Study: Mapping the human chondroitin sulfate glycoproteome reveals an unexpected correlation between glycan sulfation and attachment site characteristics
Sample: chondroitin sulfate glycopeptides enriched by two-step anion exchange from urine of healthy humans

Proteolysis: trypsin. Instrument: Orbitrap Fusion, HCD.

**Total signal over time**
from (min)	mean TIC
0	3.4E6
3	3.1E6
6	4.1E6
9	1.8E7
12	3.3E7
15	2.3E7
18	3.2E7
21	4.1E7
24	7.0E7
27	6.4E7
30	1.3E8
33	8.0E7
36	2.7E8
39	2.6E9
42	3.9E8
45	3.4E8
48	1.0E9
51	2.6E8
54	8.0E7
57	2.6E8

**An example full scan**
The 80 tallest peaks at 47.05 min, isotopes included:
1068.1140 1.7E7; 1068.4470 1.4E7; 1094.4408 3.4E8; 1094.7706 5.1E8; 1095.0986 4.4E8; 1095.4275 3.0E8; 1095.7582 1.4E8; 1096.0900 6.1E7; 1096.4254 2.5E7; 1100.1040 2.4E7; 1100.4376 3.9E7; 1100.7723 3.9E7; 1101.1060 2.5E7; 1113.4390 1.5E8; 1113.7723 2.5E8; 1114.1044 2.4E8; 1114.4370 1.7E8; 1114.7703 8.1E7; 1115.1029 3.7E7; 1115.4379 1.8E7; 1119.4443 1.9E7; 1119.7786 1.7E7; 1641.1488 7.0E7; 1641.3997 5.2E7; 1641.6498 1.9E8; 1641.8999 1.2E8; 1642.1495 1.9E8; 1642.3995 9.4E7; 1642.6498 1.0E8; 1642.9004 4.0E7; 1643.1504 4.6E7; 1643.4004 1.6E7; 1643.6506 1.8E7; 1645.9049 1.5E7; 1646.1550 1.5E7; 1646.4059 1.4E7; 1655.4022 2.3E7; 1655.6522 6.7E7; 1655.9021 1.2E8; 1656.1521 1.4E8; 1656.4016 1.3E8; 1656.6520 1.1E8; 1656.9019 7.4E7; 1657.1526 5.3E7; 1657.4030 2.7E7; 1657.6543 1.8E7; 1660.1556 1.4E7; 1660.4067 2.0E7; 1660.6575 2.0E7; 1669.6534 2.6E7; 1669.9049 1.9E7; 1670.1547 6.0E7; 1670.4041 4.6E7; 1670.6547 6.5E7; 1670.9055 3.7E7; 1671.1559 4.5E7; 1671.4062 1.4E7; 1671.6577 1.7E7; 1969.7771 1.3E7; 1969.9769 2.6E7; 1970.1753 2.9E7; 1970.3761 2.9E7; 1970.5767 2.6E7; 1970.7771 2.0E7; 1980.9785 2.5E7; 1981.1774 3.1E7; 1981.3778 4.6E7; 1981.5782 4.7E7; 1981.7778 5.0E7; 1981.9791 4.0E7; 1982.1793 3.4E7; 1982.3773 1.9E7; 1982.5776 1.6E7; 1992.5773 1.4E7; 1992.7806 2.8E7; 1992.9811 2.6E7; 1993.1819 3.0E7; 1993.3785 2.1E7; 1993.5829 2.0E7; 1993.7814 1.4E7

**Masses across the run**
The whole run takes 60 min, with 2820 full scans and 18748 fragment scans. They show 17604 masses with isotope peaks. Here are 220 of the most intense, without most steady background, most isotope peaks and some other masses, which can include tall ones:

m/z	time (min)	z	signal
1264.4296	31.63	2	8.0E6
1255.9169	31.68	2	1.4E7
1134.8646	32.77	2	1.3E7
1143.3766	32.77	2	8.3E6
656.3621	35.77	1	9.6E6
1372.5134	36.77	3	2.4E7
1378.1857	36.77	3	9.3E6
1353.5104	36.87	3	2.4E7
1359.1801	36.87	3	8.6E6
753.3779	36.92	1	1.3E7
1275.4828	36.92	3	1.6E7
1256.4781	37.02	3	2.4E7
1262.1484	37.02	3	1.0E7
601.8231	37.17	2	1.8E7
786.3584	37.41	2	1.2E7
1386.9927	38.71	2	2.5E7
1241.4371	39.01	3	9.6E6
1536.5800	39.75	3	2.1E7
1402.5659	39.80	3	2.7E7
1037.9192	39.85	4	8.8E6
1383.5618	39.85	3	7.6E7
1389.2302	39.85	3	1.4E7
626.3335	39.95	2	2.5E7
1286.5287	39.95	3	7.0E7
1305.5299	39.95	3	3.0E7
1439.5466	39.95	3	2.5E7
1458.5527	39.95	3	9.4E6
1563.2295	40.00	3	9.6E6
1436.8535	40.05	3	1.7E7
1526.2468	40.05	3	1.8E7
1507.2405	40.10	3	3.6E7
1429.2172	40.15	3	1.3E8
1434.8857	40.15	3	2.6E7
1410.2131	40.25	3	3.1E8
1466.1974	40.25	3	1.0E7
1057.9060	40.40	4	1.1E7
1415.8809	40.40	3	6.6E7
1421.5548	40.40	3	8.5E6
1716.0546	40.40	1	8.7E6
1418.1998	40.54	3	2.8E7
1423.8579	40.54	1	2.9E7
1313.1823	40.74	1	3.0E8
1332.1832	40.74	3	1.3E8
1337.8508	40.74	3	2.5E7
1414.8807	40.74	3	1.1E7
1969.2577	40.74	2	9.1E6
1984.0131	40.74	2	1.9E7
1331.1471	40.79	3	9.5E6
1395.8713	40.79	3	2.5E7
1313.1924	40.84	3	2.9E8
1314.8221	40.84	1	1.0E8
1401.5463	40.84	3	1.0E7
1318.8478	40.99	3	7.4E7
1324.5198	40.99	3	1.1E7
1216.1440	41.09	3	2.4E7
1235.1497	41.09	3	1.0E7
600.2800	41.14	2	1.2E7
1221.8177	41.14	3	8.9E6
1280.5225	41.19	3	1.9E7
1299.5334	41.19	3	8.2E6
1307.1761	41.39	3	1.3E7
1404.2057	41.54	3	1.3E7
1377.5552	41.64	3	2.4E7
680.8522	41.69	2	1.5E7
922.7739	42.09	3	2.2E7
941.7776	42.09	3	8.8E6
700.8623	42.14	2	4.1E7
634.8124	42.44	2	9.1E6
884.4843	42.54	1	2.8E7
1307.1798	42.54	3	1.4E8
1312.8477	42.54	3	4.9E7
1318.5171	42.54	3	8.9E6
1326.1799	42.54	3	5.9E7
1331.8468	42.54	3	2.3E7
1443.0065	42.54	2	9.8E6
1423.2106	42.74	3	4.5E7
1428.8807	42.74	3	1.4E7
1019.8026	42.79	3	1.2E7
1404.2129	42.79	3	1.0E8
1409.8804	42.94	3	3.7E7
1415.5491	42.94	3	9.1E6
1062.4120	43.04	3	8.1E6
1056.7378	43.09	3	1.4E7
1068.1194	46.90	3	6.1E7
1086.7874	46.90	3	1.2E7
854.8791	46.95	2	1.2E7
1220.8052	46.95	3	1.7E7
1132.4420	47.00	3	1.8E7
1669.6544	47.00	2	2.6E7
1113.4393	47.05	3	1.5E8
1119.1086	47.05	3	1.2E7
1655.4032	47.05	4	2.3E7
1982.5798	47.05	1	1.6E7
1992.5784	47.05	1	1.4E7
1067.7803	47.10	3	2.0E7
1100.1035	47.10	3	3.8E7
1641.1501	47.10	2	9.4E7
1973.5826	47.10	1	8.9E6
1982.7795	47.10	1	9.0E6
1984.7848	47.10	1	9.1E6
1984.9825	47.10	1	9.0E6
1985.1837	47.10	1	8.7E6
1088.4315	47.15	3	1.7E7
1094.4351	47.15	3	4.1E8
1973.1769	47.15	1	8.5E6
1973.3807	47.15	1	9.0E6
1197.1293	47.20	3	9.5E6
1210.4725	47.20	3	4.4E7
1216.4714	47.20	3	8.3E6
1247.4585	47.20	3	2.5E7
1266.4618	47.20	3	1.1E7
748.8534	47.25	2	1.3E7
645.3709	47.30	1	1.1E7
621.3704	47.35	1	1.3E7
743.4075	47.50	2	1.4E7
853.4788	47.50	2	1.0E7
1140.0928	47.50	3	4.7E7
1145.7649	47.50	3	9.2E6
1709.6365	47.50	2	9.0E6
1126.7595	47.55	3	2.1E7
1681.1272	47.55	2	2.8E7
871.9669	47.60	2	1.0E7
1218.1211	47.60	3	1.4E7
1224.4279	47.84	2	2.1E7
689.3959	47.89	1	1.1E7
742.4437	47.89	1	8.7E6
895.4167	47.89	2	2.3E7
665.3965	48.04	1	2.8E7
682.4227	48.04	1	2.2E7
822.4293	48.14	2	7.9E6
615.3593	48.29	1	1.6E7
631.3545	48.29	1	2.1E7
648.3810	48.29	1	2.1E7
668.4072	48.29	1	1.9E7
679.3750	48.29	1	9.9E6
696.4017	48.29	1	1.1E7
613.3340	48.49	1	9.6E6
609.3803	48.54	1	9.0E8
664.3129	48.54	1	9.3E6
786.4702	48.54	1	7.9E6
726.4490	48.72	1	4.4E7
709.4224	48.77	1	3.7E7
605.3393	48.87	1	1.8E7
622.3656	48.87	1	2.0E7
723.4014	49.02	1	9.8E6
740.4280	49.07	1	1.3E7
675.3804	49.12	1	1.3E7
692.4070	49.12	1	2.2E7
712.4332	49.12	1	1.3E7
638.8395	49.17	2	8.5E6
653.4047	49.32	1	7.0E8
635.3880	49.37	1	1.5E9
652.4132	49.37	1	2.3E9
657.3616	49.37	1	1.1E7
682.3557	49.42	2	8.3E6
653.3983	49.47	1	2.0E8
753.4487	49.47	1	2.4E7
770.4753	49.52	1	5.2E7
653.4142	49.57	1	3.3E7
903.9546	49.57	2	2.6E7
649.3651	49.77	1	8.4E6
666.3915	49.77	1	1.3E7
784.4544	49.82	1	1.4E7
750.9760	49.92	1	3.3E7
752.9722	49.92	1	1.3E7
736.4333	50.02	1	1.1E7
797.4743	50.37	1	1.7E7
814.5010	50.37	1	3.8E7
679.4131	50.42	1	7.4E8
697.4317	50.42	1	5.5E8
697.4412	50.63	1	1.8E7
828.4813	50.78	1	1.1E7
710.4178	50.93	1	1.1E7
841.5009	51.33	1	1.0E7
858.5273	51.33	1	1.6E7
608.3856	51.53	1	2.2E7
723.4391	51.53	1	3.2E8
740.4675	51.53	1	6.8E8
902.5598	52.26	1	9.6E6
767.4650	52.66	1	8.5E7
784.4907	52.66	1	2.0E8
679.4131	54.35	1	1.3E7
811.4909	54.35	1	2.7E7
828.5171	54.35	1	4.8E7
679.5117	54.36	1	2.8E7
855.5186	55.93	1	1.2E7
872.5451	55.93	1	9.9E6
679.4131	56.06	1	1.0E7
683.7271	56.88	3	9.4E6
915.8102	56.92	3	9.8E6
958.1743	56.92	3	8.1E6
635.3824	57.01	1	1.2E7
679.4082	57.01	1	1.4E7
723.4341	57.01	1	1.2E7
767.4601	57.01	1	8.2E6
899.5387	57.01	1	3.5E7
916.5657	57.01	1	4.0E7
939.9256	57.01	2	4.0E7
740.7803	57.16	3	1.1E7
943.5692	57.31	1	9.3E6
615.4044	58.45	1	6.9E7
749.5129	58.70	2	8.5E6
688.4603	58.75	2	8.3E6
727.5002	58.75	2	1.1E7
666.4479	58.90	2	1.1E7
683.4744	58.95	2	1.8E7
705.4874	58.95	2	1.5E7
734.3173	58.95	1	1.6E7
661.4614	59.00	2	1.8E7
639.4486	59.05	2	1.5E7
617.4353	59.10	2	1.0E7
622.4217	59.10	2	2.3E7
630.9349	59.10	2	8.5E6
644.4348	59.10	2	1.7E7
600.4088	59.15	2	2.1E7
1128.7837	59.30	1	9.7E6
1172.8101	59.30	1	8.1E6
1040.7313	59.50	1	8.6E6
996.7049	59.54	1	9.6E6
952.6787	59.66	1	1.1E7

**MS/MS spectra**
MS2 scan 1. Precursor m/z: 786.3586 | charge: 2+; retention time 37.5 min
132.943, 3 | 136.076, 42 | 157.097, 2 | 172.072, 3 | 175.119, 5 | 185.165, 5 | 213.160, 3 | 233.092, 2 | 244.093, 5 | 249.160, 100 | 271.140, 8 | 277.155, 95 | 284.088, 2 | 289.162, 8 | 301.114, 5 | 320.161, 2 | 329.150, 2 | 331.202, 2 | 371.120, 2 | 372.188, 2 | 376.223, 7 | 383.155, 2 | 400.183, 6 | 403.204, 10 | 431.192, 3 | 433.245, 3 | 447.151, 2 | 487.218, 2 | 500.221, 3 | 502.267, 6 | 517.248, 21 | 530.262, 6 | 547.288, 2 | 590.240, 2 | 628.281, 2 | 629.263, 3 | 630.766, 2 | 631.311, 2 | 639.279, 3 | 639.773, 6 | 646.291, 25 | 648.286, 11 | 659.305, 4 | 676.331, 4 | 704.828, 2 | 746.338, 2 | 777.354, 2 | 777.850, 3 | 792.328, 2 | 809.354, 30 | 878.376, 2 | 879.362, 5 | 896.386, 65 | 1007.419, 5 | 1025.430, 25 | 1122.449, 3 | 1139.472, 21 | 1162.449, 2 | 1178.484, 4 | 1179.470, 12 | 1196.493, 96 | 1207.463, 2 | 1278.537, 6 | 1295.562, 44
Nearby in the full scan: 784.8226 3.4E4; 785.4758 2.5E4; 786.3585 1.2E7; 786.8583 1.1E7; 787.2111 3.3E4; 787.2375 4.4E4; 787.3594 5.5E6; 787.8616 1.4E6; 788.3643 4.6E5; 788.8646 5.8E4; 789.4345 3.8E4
Peaks accounted for:
y1 +R: 175.119
y2 +N: 289.162
y3 +N: 403.204
y4 +N: 517.248
y5 +E: 646.291
y6 +Y: 809.354
y7 +S: 896.386
y8 +E: 1025.430
y9 +N: 1139.472
y10 +G: 1196.493
y11 +V: 1295.562
y11++: 648.286
y12++ +L: 704.828
b2 +YL: 277.155
b3 +V: 376.223
b4 +G: 433.245
b5 +N: 547.288
b6 +E: 676.331
y4-NH3: 500.221
y5-H2O: 628.281
y5-NH3: 629.263
y6-NH3: 792.328
y7-H2O: 878.376
y7-NH3: 879.362
y8-H2O: 1007.419
y9-NH3: 1122.449
y10-H2O: 1178.484
y10-NH3: 1179.470
y10-NH3++: 590.240
y11-NH3: 1278.537
y11-H2O++: 639.279
y11-NH3++: 639.773
b5-NH3: 530.262
b6-NH3: 659.305
b7-NH3: 746.338
a2: 249.160
prec-H2O++: 777.354
prec-NH3++: 777.850
int. VG: 157.097
int. GN: 172.072
int. LV-CO: 185.165
int. LV: 213.160
int. NE: 244.093
int. VGN: 271.140
int. GNE: 301.114
int. VGNE: 400.183
Y immonium: 136.076
Best match: YLVGNESYENNNR
Assignment confidence: 0.99
Close rivals: none in contention

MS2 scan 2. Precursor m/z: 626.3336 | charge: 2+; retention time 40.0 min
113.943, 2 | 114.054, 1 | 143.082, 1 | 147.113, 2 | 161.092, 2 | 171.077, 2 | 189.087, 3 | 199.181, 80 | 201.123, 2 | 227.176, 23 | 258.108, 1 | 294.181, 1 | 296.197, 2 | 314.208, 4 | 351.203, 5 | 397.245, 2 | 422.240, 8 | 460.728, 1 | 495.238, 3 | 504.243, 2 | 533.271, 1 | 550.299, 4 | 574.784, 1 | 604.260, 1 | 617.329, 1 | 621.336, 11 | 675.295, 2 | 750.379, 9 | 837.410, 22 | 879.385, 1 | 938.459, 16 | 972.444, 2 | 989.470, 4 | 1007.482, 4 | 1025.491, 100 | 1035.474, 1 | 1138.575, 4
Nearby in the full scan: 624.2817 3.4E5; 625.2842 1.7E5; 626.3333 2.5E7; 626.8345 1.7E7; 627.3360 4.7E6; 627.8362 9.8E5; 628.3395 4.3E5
Peaks accounted for:
y1 +K: 147.113
y2 +F: 294.181
y3 +G: 351.203
y4 +A: 422.240
y5 +Q: 550.299
y6 +A: 621.336
y7 +E: 750.379
y8 +S: 837.410
y9 +T: 938.459
y10 +S: 1025.491
y11 +I: 1138.575
b2 +LI: 227.176
b3 +S: 314.208
y5-NH3: 533.271
y9-H2O++: 460.728
y10-H2O: 1007.482
y10-H2O++: 504.243
b3-H2O: 296.197
b4-H2O: 397.245
a2: 199.181
prec-H2O++: 617.329
int. ST-CO: 161.092
int. ST-H2O: 171.077
int. ST: 189.087
int. IS: 201.123
Best match: LISTSEAQAGFK
Assignment confidence: 0.99
Close rivals: none in contention

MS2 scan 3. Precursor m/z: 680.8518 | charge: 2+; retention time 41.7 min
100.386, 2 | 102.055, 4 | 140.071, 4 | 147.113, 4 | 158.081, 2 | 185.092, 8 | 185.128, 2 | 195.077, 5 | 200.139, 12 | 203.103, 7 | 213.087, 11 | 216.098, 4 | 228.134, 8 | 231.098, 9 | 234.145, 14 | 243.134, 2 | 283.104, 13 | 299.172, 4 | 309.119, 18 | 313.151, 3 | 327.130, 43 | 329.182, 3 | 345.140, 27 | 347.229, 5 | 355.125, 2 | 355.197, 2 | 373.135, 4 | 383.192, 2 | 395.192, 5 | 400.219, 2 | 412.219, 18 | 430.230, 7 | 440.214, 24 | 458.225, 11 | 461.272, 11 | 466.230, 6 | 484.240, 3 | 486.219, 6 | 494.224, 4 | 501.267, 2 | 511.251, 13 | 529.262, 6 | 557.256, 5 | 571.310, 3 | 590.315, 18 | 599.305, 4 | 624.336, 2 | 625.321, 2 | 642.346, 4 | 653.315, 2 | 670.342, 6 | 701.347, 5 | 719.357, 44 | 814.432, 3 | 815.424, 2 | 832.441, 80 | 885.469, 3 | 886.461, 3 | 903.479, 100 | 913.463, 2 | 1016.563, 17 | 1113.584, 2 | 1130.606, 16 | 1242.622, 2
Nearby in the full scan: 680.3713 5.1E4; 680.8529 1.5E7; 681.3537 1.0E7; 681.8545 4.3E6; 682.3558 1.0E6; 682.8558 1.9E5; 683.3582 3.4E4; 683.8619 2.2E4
Peaks accounted for:
y1 +K: 147.113
y2 +S: 234.145
y3 +I: 347.229
y4 +N: 461.272
y5 +E: 590.315
y6 +E: 719.357
y7 +L: 832.441
y8 +A: 903.479
y9 +L: 1016.563
y10 +N: 1130.606
b2 +ET: 231.098
b3 +N: 345.140
b4 +L: 458.225
b5 +A: 529.262
b6 +L: 642.346
y6-H2O: 701.347
y7-H2O: 814.432
y8-H2O: 885.469
y10-NH3: 1113.584
b2-H2O: 213.087
b3-H2O: 327.130
b4-H2O: 440.214
b5-H2O: 511.251
b6-H2O: 624.336
b6-NH3: 625.321
a1: 102.055
a2: 203.103
a4: 430.230
a5: 501.267
int. LA: 185.128
int. NL-CO: 200.139
int. TN: 216.098
int. NL: 228.134
int. LE: 243.134
int. NLA: 299.172
int. TNL: 329.182
int. EEN-H2O: 355.125
int. EEN: 373.135
int. TNLA: 400.219
int. LEEN: 486.219
Best match: ETNLALEENISK
Assignment confidence: 0.99
Close rivals: none in contention

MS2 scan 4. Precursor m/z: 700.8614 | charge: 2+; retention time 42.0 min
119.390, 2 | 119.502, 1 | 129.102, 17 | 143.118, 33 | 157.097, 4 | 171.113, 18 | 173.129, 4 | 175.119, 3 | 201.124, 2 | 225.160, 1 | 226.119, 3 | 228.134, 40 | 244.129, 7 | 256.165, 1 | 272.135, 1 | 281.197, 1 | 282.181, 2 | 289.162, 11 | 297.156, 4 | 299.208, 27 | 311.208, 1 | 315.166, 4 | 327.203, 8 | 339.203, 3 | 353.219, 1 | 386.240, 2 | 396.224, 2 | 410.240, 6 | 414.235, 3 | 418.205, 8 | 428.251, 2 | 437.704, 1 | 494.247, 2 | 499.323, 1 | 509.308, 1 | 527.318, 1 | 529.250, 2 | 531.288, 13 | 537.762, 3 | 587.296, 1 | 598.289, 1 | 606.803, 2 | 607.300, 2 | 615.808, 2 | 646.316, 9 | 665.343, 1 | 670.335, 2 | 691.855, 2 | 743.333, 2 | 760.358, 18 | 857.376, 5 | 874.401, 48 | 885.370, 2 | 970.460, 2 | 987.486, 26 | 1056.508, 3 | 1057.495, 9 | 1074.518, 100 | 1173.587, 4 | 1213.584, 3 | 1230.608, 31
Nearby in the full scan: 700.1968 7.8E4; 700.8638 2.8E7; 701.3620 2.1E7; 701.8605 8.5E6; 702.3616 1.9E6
Peaks accounted for:
y1 +R: 175.119
y2 +N: 289.162
y3 +E: 418.205
y4 +L: 531.288
y5 +D: 646.316
y6 +N: 760.358
y7 +N: 874.401
y7++: 437.704
y8 +L: 987.486
y8++: 494.247
y9 +S: 1074.518
y9++: 537.762
y10 +V: 1173.587
y10++: 587.296
y11 +G: 1230.608
y11++: 615.808
y12++ +V: 665.343
b2 +AV: 171.113
b3 +G: 228.134
b4 +V: 327.203
b5 +S: 414.235
b6 +L: 527.318
y2-NH3: 272.135
y6-NH3: 743.333
y7-NH3: 857.376
y8-NH3: 970.460
y9-H2O: 1056.508
y9-NH3: 1057.495
y9-NH3++: 529.250
y11-NH3: 1213.584
y11-H2O++: 606.803
y11-NH3++: 607.300
b5-H2O: 396.224
b6-H2O: 509.308
a2: 143.118
a4: 299.208
a5: 386.240
a6: 499.323
prec-H2O++: 691.855
int. VG-CO: 129.102
int. VG: 157.097
int. SL-CO: 173.129
int. SL: 201.124
int. GVS-H2O: 226.119
int. GVS: 244.129
int. VGV: 256.165
int. SLN-H2O: 297.156
int. SLN: 315.166
Best match: AVGVSLNNDLENR
Assignment confidence: 0.99
Close rivals: none in contention

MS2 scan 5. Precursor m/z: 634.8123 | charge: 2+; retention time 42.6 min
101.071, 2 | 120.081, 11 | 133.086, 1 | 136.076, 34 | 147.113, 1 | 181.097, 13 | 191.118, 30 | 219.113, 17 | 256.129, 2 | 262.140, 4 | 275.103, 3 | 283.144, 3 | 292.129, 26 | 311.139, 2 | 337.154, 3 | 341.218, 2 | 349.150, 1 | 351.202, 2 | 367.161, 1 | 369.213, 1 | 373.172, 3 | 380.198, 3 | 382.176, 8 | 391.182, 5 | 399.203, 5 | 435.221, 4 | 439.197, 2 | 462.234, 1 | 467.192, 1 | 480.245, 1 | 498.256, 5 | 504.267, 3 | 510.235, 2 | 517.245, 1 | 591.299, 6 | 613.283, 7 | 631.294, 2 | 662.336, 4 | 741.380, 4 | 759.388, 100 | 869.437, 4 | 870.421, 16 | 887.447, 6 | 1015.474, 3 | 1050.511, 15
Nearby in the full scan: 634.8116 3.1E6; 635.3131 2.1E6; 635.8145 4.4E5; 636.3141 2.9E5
Peaks accounted for:
y1 +K: 147.113
y2 +D: 262.140
y3 +E: 391.182
y4 +I: 504.267
y5 +S: 591.299
y6 +A: 662.336
y7 +P: 759.388
y7++: 380.198
y8 +Q: 887.447
y9 +Y: 1050.511
b2 +AF: 219.113
b3 +Y: 382.176
b4 +Q: 510.235
y3-H2O: 373.172
y7-H2O: 741.380
y8-H2O: 869.437
y8-NH3: 870.421
y8-H2O++: 435.221
y9-NH3++: 517.245
a2: 191.118
int. PAS: 256.129
int. FY-CO: 283.144
int. YQ: 292.129
int. FY: 311.139
int. PASI: 369.213
int. FYQ: 439.197
int. PASIE: 498.256
int. PASIED: 613.283
Q immonium: 101.071
F immonium: 120.081
Y immonium: 136.076
Best match: AFYQPASIEDK
Assignment confidence: 0.99
Close rivals: none in contention

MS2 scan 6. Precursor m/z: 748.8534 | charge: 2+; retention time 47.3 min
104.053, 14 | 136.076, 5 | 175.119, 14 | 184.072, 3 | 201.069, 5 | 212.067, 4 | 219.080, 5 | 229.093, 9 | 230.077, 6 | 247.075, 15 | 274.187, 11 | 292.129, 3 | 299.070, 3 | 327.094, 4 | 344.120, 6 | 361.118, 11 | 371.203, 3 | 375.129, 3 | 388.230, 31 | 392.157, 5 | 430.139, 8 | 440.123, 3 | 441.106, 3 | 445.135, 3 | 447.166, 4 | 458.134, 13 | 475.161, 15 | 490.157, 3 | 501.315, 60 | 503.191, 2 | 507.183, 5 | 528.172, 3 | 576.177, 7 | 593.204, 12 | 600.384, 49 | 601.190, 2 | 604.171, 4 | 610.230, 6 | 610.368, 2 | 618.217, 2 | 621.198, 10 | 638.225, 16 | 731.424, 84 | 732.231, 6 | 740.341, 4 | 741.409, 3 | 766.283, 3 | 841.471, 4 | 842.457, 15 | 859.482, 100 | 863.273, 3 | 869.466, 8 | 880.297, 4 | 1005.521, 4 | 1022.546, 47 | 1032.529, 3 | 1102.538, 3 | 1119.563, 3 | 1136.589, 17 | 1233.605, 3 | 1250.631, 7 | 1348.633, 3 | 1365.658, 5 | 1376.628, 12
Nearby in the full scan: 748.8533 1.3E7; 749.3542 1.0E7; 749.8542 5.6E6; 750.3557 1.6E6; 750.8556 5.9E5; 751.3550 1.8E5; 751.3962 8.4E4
Peaks accounted for:
y1 +R: 175.119
y2 +V: 274.187
y3 +N: 388.230
y4 +L: 501.315
y5 +V: 600.384
y6 +M: 731.424
y7 +Q: 859.482
y8 +Y: 1022.546
y9 +N: 1136.589
y10 +N: 1250.631
y11 +D: 1365.658
b2 +MD: 247.075
b3 +N: 361.118
b4 +N: 475.161
b5 +Y: 638.225
b6 +Q: 766.283
y3-NH3: 371.203
y7-NH3: 842.457
y8-NH3: 1005.521
y9-NH3: 1119.563
y10-NH3: 1233.605
y11-NH3: 1348.633
b4-NH3: 458.134
b5-NH3: 621.198
b7-NH3: 880.297
a2: 219.080
a4: 447.166
a5: 610.230
prec-NH3++: 740.341
int. NN: 229.093
int. DN: 230.077
int. YQ: 292.129
int. DNN: 344.120
int. NNY: 392.157
int. DNNY: 507.183
M immonium: 104.053
Y immonium: 136.076
Best match: MDNNYQMVLNVR
Assignment confidence: 0.99
Close rivals: none in contention

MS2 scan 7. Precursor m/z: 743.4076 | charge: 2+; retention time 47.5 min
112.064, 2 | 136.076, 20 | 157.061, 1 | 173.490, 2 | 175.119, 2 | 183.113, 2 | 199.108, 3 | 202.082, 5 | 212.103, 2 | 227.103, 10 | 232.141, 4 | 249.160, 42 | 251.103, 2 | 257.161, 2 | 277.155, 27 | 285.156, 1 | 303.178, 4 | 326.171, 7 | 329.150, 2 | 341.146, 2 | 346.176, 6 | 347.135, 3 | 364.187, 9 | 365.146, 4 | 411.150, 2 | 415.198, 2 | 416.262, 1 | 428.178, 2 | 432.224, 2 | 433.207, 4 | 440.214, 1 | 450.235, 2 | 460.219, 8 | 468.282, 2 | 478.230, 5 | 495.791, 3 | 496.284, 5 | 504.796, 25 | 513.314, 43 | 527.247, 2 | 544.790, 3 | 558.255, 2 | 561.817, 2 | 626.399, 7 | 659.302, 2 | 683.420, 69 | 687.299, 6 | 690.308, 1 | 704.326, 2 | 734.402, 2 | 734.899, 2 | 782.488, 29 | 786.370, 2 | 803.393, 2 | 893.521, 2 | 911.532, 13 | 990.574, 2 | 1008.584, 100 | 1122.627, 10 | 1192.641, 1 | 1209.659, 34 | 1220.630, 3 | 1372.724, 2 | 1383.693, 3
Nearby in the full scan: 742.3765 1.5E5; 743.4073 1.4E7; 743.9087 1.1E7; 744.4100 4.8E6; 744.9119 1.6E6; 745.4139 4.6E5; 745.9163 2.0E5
Peaks accounted for:
y1 +R: 175.119
y2 +G: 232.141
y3 +A: 303.178
y4 +L: 416.262
y5 +P: 513.314
y6 +L: 626.399
y7 +G: 683.420
y8 +V: 782.488
y9 +E: 911.532
y10 +P: 1008.584
y10++: 504.796
y11 +N: 1122.627
y11++: 561.817
y12 +S: 1209.659
y13 +Y: 1372.724
b2 +IY: 277.155
b3 +S: 364.187
b4 +N: 478.230
b6 +PE: 704.326
b7 +V: 803.393
y5-NH3: 496.284
y9-H2O: 893.521
y10-H2O: 990.574
y10-H2O++: 495.791
y12-NH3: 1192.641
b3-H2O: 346.176
b4-H2O: 460.219
b5-NH3: 558.255
b6-NH3: 687.299
b7-NH3: 786.370
a2: 249.160
a4: 450.235
prec-H2O++: 734.402
prec-NH3++: 734.899
int. PE-CO: 199.108
int. SN: 202.082
int. NP: 212.103
int. PE: 227.103
int. YS: 251.103
int. PEV: 326.171
int. NPE: 341.146
int. YSN-H2O: 347.135
int. YSN: 365.146
int. SNPE: 428.178
int. NPEV: 440.214
Y immonium: 136.076
Best match: IYSNPEVGLPLAGR
Assignment confidence: 0.99
Close rivals: none in contention

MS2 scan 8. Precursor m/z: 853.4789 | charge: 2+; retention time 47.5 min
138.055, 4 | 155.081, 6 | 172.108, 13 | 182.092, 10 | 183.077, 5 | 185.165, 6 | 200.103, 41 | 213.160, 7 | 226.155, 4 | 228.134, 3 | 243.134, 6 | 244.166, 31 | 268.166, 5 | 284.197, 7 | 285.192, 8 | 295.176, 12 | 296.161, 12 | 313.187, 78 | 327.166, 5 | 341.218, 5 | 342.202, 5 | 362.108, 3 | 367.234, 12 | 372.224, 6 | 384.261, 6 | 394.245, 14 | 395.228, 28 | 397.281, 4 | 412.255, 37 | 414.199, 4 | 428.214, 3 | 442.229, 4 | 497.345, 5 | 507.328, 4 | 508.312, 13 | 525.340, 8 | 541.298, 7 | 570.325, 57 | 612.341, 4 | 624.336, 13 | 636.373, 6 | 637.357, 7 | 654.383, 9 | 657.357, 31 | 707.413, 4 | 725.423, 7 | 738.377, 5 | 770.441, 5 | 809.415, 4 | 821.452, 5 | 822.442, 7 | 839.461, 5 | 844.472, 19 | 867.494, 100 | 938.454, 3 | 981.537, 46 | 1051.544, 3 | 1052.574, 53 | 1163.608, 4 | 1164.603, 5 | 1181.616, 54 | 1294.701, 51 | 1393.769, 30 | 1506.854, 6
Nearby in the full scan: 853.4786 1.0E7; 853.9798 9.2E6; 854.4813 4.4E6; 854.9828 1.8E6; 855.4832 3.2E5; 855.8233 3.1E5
Peaks accounted for:
y2 +PK: 244.166
y4 +GA: 372.224
y6 +PT: 570.325
y7 +S: 657.357
y8 +L: 770.441
y9 +P: 867.494
y10 +N: 981.537
y11 +A: 1052.574
y12 +E: 1181.616
y13 +L: 1294.701
y14 +V: 1393.769
y15 +I: 1506.854
b2 +QA: 200.103
b3 +I: 313.187
b4 +V: 412.255
b5 +L: 525.340
b6 +E: 654.383
b7 +A: 725.423
b8 +N: 839.461
y2-H2O: 226.155
y12-H2O: 1163.608
b2-H2O: 182.092
b2-NH3: 183.077
b3-H2O: 295.176
b3-NH3: 296.161
b4-H2O: 394.245
b4-NH3: 395.228
b5-H2O: 507.328
b5-NH3: 508.312
b6-H2O: 636.373
b6-NH3: 637.357
b7-H2O: 707.413
b8-H2O: 821.452
b8-NH3: 822.442
a2: 172.108
a3: 285.192
a4: 384.261
a5: 497.345
prec-H2O++: 844.472
int. IV-CO: 185.165
int. IV: 213.160
int. LE: 243.134
int. AIV: 284.197
int. PTGA: 327.166
int. VLE: 342.202
int. AIVL: 397.281
int. LEAN: 428.214
y12-H2O 13C: 1164.603
Best match: QAIVLEANPLSPTGAPK
Assignment confidence: 0.99
Close rivals: none in contention

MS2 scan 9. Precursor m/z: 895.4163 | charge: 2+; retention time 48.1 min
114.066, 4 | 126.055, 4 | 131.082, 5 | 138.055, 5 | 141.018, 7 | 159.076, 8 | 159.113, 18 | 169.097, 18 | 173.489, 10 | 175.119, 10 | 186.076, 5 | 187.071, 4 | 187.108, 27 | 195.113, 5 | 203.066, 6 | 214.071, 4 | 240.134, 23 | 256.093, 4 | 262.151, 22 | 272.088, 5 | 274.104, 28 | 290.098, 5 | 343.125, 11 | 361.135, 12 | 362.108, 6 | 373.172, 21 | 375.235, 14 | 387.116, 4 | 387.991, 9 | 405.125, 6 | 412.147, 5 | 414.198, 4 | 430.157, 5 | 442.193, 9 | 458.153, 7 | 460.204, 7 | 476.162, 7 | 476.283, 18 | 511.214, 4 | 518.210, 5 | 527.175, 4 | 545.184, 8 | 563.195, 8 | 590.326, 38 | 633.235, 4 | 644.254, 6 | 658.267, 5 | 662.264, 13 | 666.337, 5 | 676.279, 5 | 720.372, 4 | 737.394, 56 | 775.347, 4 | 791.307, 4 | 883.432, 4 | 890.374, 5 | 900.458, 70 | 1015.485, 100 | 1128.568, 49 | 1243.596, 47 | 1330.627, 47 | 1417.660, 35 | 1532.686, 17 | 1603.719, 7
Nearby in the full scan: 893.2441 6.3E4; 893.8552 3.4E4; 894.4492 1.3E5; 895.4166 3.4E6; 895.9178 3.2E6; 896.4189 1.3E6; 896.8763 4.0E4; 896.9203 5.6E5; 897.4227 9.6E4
Peaks accounted for:
y1 +R: 175.119
y2 +S: 262.151
y3 +L: 375.235
y4 +T: 476.283
y5 +N: 590.326
y6 +F: 737.394
y7 +Y: 900.458
y8 +D: 1015.485
y9 +L: 1128.568
y10 +D: 1243.596
y11 +S: 1330.627
y12 +S: 1417.660
y13 +D: 1532.686
y14 +A: 1603.719
b2 +VS: 187.108
b4 +AD: 373.172
b5 +S: 460.204
b7 +SD: 662.264
b8 +L: 775.347
b9 +D: 890.374
y6-NH3: 720.372
y7-NH3: 883.432
b2-H2O: 169.097
b3-H2O: 240.134
b5-H2O: 442.193
b7-H2O: 644.254
a2: 159.113
int. SA-CO: 131.082
int. SA: 159.076
int. AD: 187.071
int. DS: 203.066
int. SAD-H2O: 256.093
int. DSS-H2O: 272.088
int. SAD: 274.104
int. DSS: 290.098
int. SADS: 361.135
int. DSSD: 405.125
Best match: VSADSSDLDYFNTLSR
Assignment confidence: 0.99
Close rivals: none in contention

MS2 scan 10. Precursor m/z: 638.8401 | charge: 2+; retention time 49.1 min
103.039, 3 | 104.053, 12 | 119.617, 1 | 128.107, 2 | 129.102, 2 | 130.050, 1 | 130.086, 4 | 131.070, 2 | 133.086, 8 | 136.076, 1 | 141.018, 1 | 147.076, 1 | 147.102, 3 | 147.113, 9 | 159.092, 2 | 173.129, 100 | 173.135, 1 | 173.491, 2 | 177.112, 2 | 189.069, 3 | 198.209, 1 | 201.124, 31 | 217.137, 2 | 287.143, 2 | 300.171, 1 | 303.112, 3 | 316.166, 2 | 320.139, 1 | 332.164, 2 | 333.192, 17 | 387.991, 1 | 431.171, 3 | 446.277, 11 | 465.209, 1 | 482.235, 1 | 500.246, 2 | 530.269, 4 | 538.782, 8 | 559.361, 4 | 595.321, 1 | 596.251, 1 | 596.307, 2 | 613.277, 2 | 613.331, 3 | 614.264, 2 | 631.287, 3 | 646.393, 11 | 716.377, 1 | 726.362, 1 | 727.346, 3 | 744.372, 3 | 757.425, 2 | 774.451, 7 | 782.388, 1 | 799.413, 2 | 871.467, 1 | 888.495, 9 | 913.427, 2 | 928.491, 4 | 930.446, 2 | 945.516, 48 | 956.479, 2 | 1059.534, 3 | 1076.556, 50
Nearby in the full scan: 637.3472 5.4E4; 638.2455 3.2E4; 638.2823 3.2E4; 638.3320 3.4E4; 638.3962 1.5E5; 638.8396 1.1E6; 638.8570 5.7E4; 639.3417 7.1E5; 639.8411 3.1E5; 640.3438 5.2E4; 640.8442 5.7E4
Peaks accounted for:
y1 +K: 147.113
y2 +W: 333.192
y3 +L: 446.277
y4 +L: 559.361
y5 +S: 646.393
y6 +Q: 774.451
y7 +N: 888.495
y8 +G: 945.516
y9 +M: 1076.556
y9++: 538.782
y10++ +I: 595.321
b2 +SI: 201.124
b3 +M: 332.164
b6 +GNQ: 631.287
y1-H2O: 129.102
y1-NH3: 130.086
y2-NH3: 316.166
y6-NH3: 757.425
y7-NH3: 871.467
y8-NH3: 928.491
y9-NH3: 1059.534
y9-NH3++: 530.269
b6-H2O: 613.277
b6-NH3: 614.264
a2: 173.129
int. MG: 189.069
int. LW: 300.171
int. MGN: 303.112
int. MGNQ: 431.171
M immonium: 104.053
W immonium: 159.092
Best match: SIMGNQSLLWK
Assignment confidence: 0.99
Close rivals: none in contention

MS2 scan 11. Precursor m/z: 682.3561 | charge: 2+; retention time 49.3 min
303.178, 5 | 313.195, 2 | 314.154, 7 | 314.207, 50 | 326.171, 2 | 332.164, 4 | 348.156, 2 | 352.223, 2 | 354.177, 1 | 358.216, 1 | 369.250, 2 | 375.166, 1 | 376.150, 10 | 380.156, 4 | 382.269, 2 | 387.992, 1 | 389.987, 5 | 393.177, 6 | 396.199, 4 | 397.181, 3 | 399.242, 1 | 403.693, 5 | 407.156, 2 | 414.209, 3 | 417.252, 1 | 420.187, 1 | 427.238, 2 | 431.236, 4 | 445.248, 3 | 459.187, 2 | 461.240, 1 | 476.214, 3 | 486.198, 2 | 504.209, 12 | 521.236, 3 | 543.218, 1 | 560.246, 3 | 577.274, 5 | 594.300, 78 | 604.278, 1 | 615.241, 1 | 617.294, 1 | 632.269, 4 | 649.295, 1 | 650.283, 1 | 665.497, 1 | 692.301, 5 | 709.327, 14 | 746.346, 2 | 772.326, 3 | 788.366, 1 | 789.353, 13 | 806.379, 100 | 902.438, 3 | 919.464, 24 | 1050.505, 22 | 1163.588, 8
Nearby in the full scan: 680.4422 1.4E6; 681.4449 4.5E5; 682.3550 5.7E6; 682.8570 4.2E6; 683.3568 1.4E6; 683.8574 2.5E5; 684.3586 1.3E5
Peaks accounted for:
y2 +QR: 303.178
y3 +Q: 431.236
y4 +Y: 594.300
y5 +D: 709.327
y6 +P: 806.379
y6++: 403.693
y7 +L: 919.464
y8 +M: 1050.505
y9 +L: 1163.588
b3 +SLL: 314.207
b4 +M: 445.248
y3-NH3: 414.209
y4-NH3: 577.274
y5-NH3: 692.301
y6-H2O: 788.366
y6-NH3: 789.353
y7-NH3: 902.438
b4-H2O: 427.238
a4: 417.252
int. LPD: 326.171
int. LLM: 358.216
int. PDY: 376.150
int. DYQ: 407.156
int. YQQ: 420.187
int. PDYQ: 504.209
int. PDYQQ: 632.269
Best match: SLLMLPDYQQR
Assignment confidence: 0.99
Close rivals: none in contention

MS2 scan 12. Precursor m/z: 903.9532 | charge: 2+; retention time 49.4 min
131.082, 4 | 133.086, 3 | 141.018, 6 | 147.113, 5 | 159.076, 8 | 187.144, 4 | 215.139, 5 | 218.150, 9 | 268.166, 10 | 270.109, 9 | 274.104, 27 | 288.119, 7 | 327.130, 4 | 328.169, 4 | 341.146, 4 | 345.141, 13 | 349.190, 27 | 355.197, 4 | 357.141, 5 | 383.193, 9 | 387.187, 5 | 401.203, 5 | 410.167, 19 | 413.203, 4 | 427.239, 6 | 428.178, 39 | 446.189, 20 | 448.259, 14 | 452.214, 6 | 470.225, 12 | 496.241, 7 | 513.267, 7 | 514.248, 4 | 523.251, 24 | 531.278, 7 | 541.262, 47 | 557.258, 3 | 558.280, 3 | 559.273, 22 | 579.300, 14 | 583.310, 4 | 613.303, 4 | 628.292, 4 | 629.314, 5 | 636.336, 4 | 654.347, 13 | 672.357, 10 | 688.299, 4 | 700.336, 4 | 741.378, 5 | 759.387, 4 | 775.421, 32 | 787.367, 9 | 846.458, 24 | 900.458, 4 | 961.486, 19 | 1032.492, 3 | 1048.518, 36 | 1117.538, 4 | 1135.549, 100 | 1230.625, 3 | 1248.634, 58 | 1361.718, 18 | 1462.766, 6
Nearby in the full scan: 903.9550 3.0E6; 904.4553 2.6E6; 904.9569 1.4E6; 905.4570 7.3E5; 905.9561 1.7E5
Peaks accounted for:
y1 +K: 147.113
y2 +A: 218.150
y3 +M: 349.190
y4 +V: 448.259
y5 +M: 579.300
y7 +PV: 775.421
y8 +A: 846.458
y9 +D: 961.486
y10 +S: 1048.518
y11 +S: 1135.549
y12 +L: 1248.634
y13 +L: 1361.718
y14 +T: 1462.766
b2 +SA: 159.076
b3 +D: 274.104
b4 +A: 345.141
b5 +T: 446.189
b6 +L: 559.273
b7 +L: 672.357
b8 +S: 759.387
b11 +SDA: 1032.492
y11-H2O: 1117.538
y12-H2O: 1230.625
b4-H2O: 327.130
b5-H2O: 428.178
b6-H2O: 541.262
b7-H2O: 654.347
b8-H2O: 741.378
a2: 131.082
a6: 531.278
int. TL-CO: 187.144
int. TL: 215.139
int. APV: 268.166
int. DAT-H2O: 270.109
int. DAT: 288.119
int. PVM: 328.169
int. DAPV: 383.193
int. DATL: 401.203
int. PVMV: 427.239
int. PVMVM: 558.280
int. PVMVMA: 629.314
Best match: SADATLLSSDAPVMVMAK
Assignment confidence: 0.99
Close rivals: none in contention

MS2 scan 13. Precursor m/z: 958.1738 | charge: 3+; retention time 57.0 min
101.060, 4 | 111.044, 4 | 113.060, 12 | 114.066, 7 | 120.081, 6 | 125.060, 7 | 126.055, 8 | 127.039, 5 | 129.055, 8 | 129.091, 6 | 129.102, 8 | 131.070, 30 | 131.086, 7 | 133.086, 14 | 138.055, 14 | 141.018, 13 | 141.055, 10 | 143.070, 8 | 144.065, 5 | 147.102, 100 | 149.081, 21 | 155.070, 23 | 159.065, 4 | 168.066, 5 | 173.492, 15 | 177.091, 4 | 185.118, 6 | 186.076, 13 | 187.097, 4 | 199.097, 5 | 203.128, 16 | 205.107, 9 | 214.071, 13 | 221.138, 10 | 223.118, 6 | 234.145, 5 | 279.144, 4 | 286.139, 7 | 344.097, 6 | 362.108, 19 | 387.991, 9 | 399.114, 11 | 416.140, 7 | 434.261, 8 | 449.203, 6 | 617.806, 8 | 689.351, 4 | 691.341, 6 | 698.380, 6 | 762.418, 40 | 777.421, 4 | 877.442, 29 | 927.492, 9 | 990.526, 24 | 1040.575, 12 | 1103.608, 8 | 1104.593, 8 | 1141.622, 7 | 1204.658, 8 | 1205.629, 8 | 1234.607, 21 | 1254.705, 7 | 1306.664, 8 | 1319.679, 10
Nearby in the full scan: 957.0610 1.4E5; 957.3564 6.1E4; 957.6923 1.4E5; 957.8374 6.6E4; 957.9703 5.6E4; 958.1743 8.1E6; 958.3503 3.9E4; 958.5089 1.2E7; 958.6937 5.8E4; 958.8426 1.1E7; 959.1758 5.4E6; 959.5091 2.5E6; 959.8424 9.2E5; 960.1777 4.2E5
Peaks accounted for:
y7: 762.418
y8 +D: 877.442
y9 +I: 990.526
y10 +L: 1103.608
y11 +T: 1204.658
y12 +D: 1319.679
b6: 698.380
b8 +TQ: 927.492
b9 +L: 1040.575
b10 +T: 1141.622
b11 +L: 1254.705
b14++ +NNA: 777.421
b20++: 1104.593
y1-H2O: 129.102
Best match: KVNQLDTQLTLNNADTLIDPAGNLYK
Assignment confidence: 0.90
Close rivals: none in contention

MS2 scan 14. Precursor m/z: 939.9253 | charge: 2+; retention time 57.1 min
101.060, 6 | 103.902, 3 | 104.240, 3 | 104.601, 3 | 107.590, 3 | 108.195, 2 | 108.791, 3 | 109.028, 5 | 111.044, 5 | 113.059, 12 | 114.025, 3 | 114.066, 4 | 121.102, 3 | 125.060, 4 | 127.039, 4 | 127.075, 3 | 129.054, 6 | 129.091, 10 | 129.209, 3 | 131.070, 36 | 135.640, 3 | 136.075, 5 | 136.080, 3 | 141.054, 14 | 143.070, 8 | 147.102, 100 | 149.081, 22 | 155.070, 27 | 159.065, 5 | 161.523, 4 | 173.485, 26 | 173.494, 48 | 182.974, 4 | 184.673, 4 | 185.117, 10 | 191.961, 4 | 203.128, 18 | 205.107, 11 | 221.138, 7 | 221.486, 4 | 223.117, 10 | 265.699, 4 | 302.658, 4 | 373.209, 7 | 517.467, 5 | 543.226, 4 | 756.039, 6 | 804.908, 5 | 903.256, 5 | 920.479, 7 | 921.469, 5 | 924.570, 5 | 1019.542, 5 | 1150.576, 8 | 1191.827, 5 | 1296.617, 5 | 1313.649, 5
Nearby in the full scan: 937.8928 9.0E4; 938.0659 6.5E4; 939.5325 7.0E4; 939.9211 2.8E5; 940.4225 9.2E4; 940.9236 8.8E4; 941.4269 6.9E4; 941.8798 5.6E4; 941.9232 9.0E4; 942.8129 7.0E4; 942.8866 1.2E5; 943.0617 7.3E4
Peaks accounted for:
y3 +PEK: 373.209
y8: 920.479
y9 +V: 1019.542
y10 +M: 1150.576
y11 +Y: 1313.649
y11-NH3: 1296.617
Y immonium: 136.075
Best match: DASYEYMVFLDATPEK
Assignment confidence: 0.90
Close rivals: none in contention

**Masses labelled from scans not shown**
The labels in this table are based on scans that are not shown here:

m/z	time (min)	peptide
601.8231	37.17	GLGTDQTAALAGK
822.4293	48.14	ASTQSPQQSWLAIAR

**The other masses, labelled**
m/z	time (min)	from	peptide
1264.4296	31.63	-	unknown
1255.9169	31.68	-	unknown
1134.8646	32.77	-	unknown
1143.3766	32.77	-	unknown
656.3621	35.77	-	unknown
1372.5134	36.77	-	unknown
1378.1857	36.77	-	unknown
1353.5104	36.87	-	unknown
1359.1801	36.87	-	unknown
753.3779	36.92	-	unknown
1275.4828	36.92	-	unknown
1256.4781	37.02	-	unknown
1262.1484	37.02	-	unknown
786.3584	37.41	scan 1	YLVGNESYENNNR
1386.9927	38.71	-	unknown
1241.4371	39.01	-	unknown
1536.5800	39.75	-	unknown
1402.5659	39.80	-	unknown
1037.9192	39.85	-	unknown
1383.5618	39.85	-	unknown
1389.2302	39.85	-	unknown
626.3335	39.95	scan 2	LISTSEAQAGFK
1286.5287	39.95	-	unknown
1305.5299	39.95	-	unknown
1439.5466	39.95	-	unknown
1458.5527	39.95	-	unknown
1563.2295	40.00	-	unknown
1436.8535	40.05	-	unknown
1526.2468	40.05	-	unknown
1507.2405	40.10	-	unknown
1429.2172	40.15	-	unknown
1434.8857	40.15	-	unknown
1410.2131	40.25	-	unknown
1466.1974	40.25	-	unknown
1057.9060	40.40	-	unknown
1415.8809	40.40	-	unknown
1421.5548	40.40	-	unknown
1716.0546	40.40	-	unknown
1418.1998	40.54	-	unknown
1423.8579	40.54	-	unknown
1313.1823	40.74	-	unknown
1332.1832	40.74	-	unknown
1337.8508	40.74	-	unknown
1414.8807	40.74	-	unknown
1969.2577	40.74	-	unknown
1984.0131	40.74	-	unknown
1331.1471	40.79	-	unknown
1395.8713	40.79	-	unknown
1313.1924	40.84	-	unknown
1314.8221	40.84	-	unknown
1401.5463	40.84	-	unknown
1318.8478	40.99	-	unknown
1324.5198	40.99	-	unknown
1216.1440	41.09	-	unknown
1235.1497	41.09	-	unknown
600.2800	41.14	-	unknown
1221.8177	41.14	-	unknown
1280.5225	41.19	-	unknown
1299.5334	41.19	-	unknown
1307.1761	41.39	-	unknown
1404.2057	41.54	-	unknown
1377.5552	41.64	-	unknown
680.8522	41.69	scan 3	ETNLALEENISK
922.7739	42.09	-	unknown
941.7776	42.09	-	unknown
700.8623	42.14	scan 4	AVGVSLNNDLENR
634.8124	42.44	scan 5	AFYQPASIEDK
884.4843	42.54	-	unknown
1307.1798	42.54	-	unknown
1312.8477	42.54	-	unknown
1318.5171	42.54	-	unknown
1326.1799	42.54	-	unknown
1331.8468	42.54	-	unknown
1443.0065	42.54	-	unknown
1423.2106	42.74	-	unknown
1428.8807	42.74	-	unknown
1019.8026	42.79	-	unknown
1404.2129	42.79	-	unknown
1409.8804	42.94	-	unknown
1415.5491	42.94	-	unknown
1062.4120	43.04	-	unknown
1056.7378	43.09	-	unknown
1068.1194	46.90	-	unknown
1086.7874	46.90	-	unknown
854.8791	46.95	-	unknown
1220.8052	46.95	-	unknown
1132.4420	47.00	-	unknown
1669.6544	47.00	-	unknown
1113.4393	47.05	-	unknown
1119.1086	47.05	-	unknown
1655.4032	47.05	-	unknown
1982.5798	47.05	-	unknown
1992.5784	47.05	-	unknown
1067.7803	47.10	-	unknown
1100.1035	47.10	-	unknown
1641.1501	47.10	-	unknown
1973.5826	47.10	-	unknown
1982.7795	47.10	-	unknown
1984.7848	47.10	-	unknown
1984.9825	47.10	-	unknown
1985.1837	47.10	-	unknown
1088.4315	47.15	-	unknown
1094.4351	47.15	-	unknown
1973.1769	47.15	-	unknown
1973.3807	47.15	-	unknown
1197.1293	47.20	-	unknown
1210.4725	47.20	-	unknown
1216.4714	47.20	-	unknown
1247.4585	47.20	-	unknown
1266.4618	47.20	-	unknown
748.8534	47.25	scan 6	MDNNYQMVLNVR
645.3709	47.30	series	likely a PEG-type polymer or detergent, one of a series 44.026 Da apart in neutral mass
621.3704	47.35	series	likely a PEG-type polymer or detergent, one of a series 44.026 Da apart in neutral mass
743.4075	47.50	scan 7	IYSNPEVGLPLAGR
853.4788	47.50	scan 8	QAIVLEANPLSPTGAPK
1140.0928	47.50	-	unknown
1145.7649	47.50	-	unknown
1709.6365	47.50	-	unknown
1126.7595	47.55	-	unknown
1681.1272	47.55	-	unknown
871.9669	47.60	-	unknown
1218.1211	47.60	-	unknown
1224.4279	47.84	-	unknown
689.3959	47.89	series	likely a PEG-type polymer or detergent, one of a series 44.026 Da apart in neutral mass
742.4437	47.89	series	likely a PEG-type polymer or detergent, one of a series 44.026 Da apart in neutral mass
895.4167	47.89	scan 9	VSADSSDLDYFNTLSR
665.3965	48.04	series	likely a PEG-type polymer or detergent, one of a series 44.026 Da apart in neutral mass
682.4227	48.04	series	likely a PEG-type polymer or detergent, one of a series 44.026 Da apart in neutral mass
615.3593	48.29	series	likely a PEG-type polymer or detergent, one of a series 44.026 Da apart in neutral mass
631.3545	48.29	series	likely a PEG-type polymer or detergent, one of a series 44.026 Da apart in neutral mass
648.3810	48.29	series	likely a PEG-type polymer or detergent, one of a series 44.026 Da apart in neutral mass
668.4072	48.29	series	likely a PEG-type polymer or detergent, one of a series 44.026 Da apart in neutral mass
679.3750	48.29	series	likely a PEG-type polymer or detergent, one of a series 44.026 Da apart in neutral mass
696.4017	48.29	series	likely a PEG-type polymer or detergent, one of a series 44.026 Da apart in neutral mass
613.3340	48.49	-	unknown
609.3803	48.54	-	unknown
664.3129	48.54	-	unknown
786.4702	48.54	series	likely a PEG-type polymer or detergent, one of a series 44.026 Da apart in neutral mass
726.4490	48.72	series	likely a PEG-type polymer or detergent, one of a series 44.026 Da apart in neutral mass
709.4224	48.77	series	likely a PEG-type polymer or detergent, one of a series 44.026 Da apart in neutral mass
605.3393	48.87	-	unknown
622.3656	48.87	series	likely a PEG-type polymer or detergent, one of a series 44.026 Da apart in neutral mass
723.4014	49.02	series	likely a PEG-type polymer or detergent, one of a series 44.026 Da apart in neutral mass
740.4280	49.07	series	likely a PEG-type polymer or detergent, one of a series 44.026 Da apart in neutral mass
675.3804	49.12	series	likely a PEG-type polymer or detergent, one of a series 44.026 Da apart in neutral mass
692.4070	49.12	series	likely a PEG-type polymer or detergent, one of a series 44.026 Da apart in neutral mass
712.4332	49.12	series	likely a PEG-type polymer or detergent, one of a series 44.026 Da apart in neutral mass
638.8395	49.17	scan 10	SIMGNQSLLWK
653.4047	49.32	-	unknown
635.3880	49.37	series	likely a PEG-type polymer or detergent, one of a series 44.026 Da apart in neutral mass
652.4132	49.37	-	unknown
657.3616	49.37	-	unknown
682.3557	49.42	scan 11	SLLMLPDYQQR
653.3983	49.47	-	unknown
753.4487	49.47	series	likely a PEG-type polymer or detergent, one of a series 44.026 Da apart in neutral mass
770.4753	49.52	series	likely a PEG-type polymer or detergent, one of a series 44.026 Da apart in neutral mass
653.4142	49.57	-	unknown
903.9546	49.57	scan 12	SADATLLSSDAPVMVMAK
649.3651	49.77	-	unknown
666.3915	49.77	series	likely a PEG-type polymer or detergent, one of a series 44.026 Da apart in neutral mass
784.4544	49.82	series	likely a PEG-type polymer or detergent, one of a series 44.026 Da apart in neutral mass
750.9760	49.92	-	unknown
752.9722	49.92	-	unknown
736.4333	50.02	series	likely a PEG-type polymer or detergent, one of a series 44.026 Da apart in neutral mass
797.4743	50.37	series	likely a PEG-type polymer or detergent, one of a series 44.026 Da apart in neutral mass
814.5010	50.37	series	likely a PEG-type polymer or detergent, one of a series 44.026 Da apart in neutral mass
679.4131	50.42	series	likely a PEG-type polymer or detergent, one of a series 44.026 Da apart in neutral mass
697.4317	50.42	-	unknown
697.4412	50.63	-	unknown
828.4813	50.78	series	likely a PEG-type polymer or detergent, one of a series 44.026 Da apart in neutral mass
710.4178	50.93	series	likely a PEG-type polymer or detergent, one of a series 44.026 Da apart in neutral mass
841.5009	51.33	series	likely a PEG-type polymer or detergent, one of a series 44.026 Da apart in neutral mass
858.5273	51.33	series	likely a PEG-type polymer or detergent, one of a series 44.026 Da apart in neutral mass
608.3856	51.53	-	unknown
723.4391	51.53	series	likely a PEG-type polymer or detergent, one of a series 44.026 Da apart in neutral mass
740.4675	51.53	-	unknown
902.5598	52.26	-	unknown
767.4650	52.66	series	likely a PEG-type polymer or detergent, one of a series 44.026 Da apart in neutral mass
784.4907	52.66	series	likely a PEG-type polymer or detergent, one of a series 44.026 Da apart in neutral mass
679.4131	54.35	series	likely a PEG-type polymer or detergent, one of a series 44.026 Da apart in neutral mass
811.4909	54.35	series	likely a PEG-type polymer or detergent, one of a series 44.026 Da apart in neutral mass
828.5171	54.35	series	likely a PEG-type polymer or detergent, one of a series 44.026 Da apart in neutral mass
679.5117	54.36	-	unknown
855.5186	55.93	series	likely a PEG-type polymer or detergent, one of a series 44.026 Da apart in neutral mass
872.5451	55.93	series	likely a PEG-type polymer or detergent, one of a series 44.026 Da apart in neutral mass
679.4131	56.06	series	likely a PEG-type polymer or detergent, one of a series 44.026 Da apart in neutral mass
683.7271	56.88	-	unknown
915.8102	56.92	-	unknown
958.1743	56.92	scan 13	KVNQLDTQLTLNNADTLIDPAGNLYK
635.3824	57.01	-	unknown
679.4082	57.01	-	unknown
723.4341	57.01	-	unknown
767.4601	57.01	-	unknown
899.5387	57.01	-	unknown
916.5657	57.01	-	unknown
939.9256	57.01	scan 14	DASYEYMVFLDATPEK
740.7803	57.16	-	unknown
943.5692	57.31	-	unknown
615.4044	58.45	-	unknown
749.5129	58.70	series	likely a PEG-type polymer or detergent, one of a series 44.026 Da apart in neutral mass
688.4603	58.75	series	likely a PEG-type polymer or detergent, one of a series 44.026 Da apart in neutral mass
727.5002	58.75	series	likely a PEG-type polymer or detergent, one of a series 44.026 Da apart in neutral mass
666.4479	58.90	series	likely a PEG-type polymer or detergent, one of a series 44.026 Da apart in neutral mass
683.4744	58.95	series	likely a PEG-type polymer or detergent, one of a series 44.026 Da apart in neutral mass
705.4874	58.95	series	likely a PEG-type polymer or detergent, one of a series 44.026 Da apart in neutral mass
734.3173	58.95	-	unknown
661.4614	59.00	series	likely a PEG-type polymer or detergent, one of a series 44.026 Da apart in neutral mass
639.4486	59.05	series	likely a PEG-type polymer or detergent, one of a series 44.026 Da apart in neutral mass
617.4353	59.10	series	likely a PEG-type polymer or detergent, one of a series 44.026 Da apart in neutral mass
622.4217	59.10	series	likely a PEG-type polymer or detergent, one of a series 44.026 Da apart in neutral mass
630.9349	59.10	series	likely a PEG-type polymer or detergent, one of a series 44.026 Da apart in neutral mass
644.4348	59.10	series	likely a PEG-type polymer or detergent, one of a series 44.026 Da apart in neutral mass
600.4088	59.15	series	likely a PEG-type polymer or detergent, one of a series 44.026 Da apart in neutral mass
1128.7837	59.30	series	likely a PEG-type polymer or detergent, one of a series 44.026 Da apart in neutral mass
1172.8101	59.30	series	likely a PEG-type polymer or detergent, one of a series 44.026 Da apart in neutral mass
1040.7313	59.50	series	likely a PEG-type polymer or detergent, one of a series 44.026 Da apart in neutral mass
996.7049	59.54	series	likely a PEG-type polymer or detergent, one of a series 44.026 Da apart in neutral mass
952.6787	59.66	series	likely a PEG-type polymer or detergent, one of a series 44.026 Da apart in neutral mass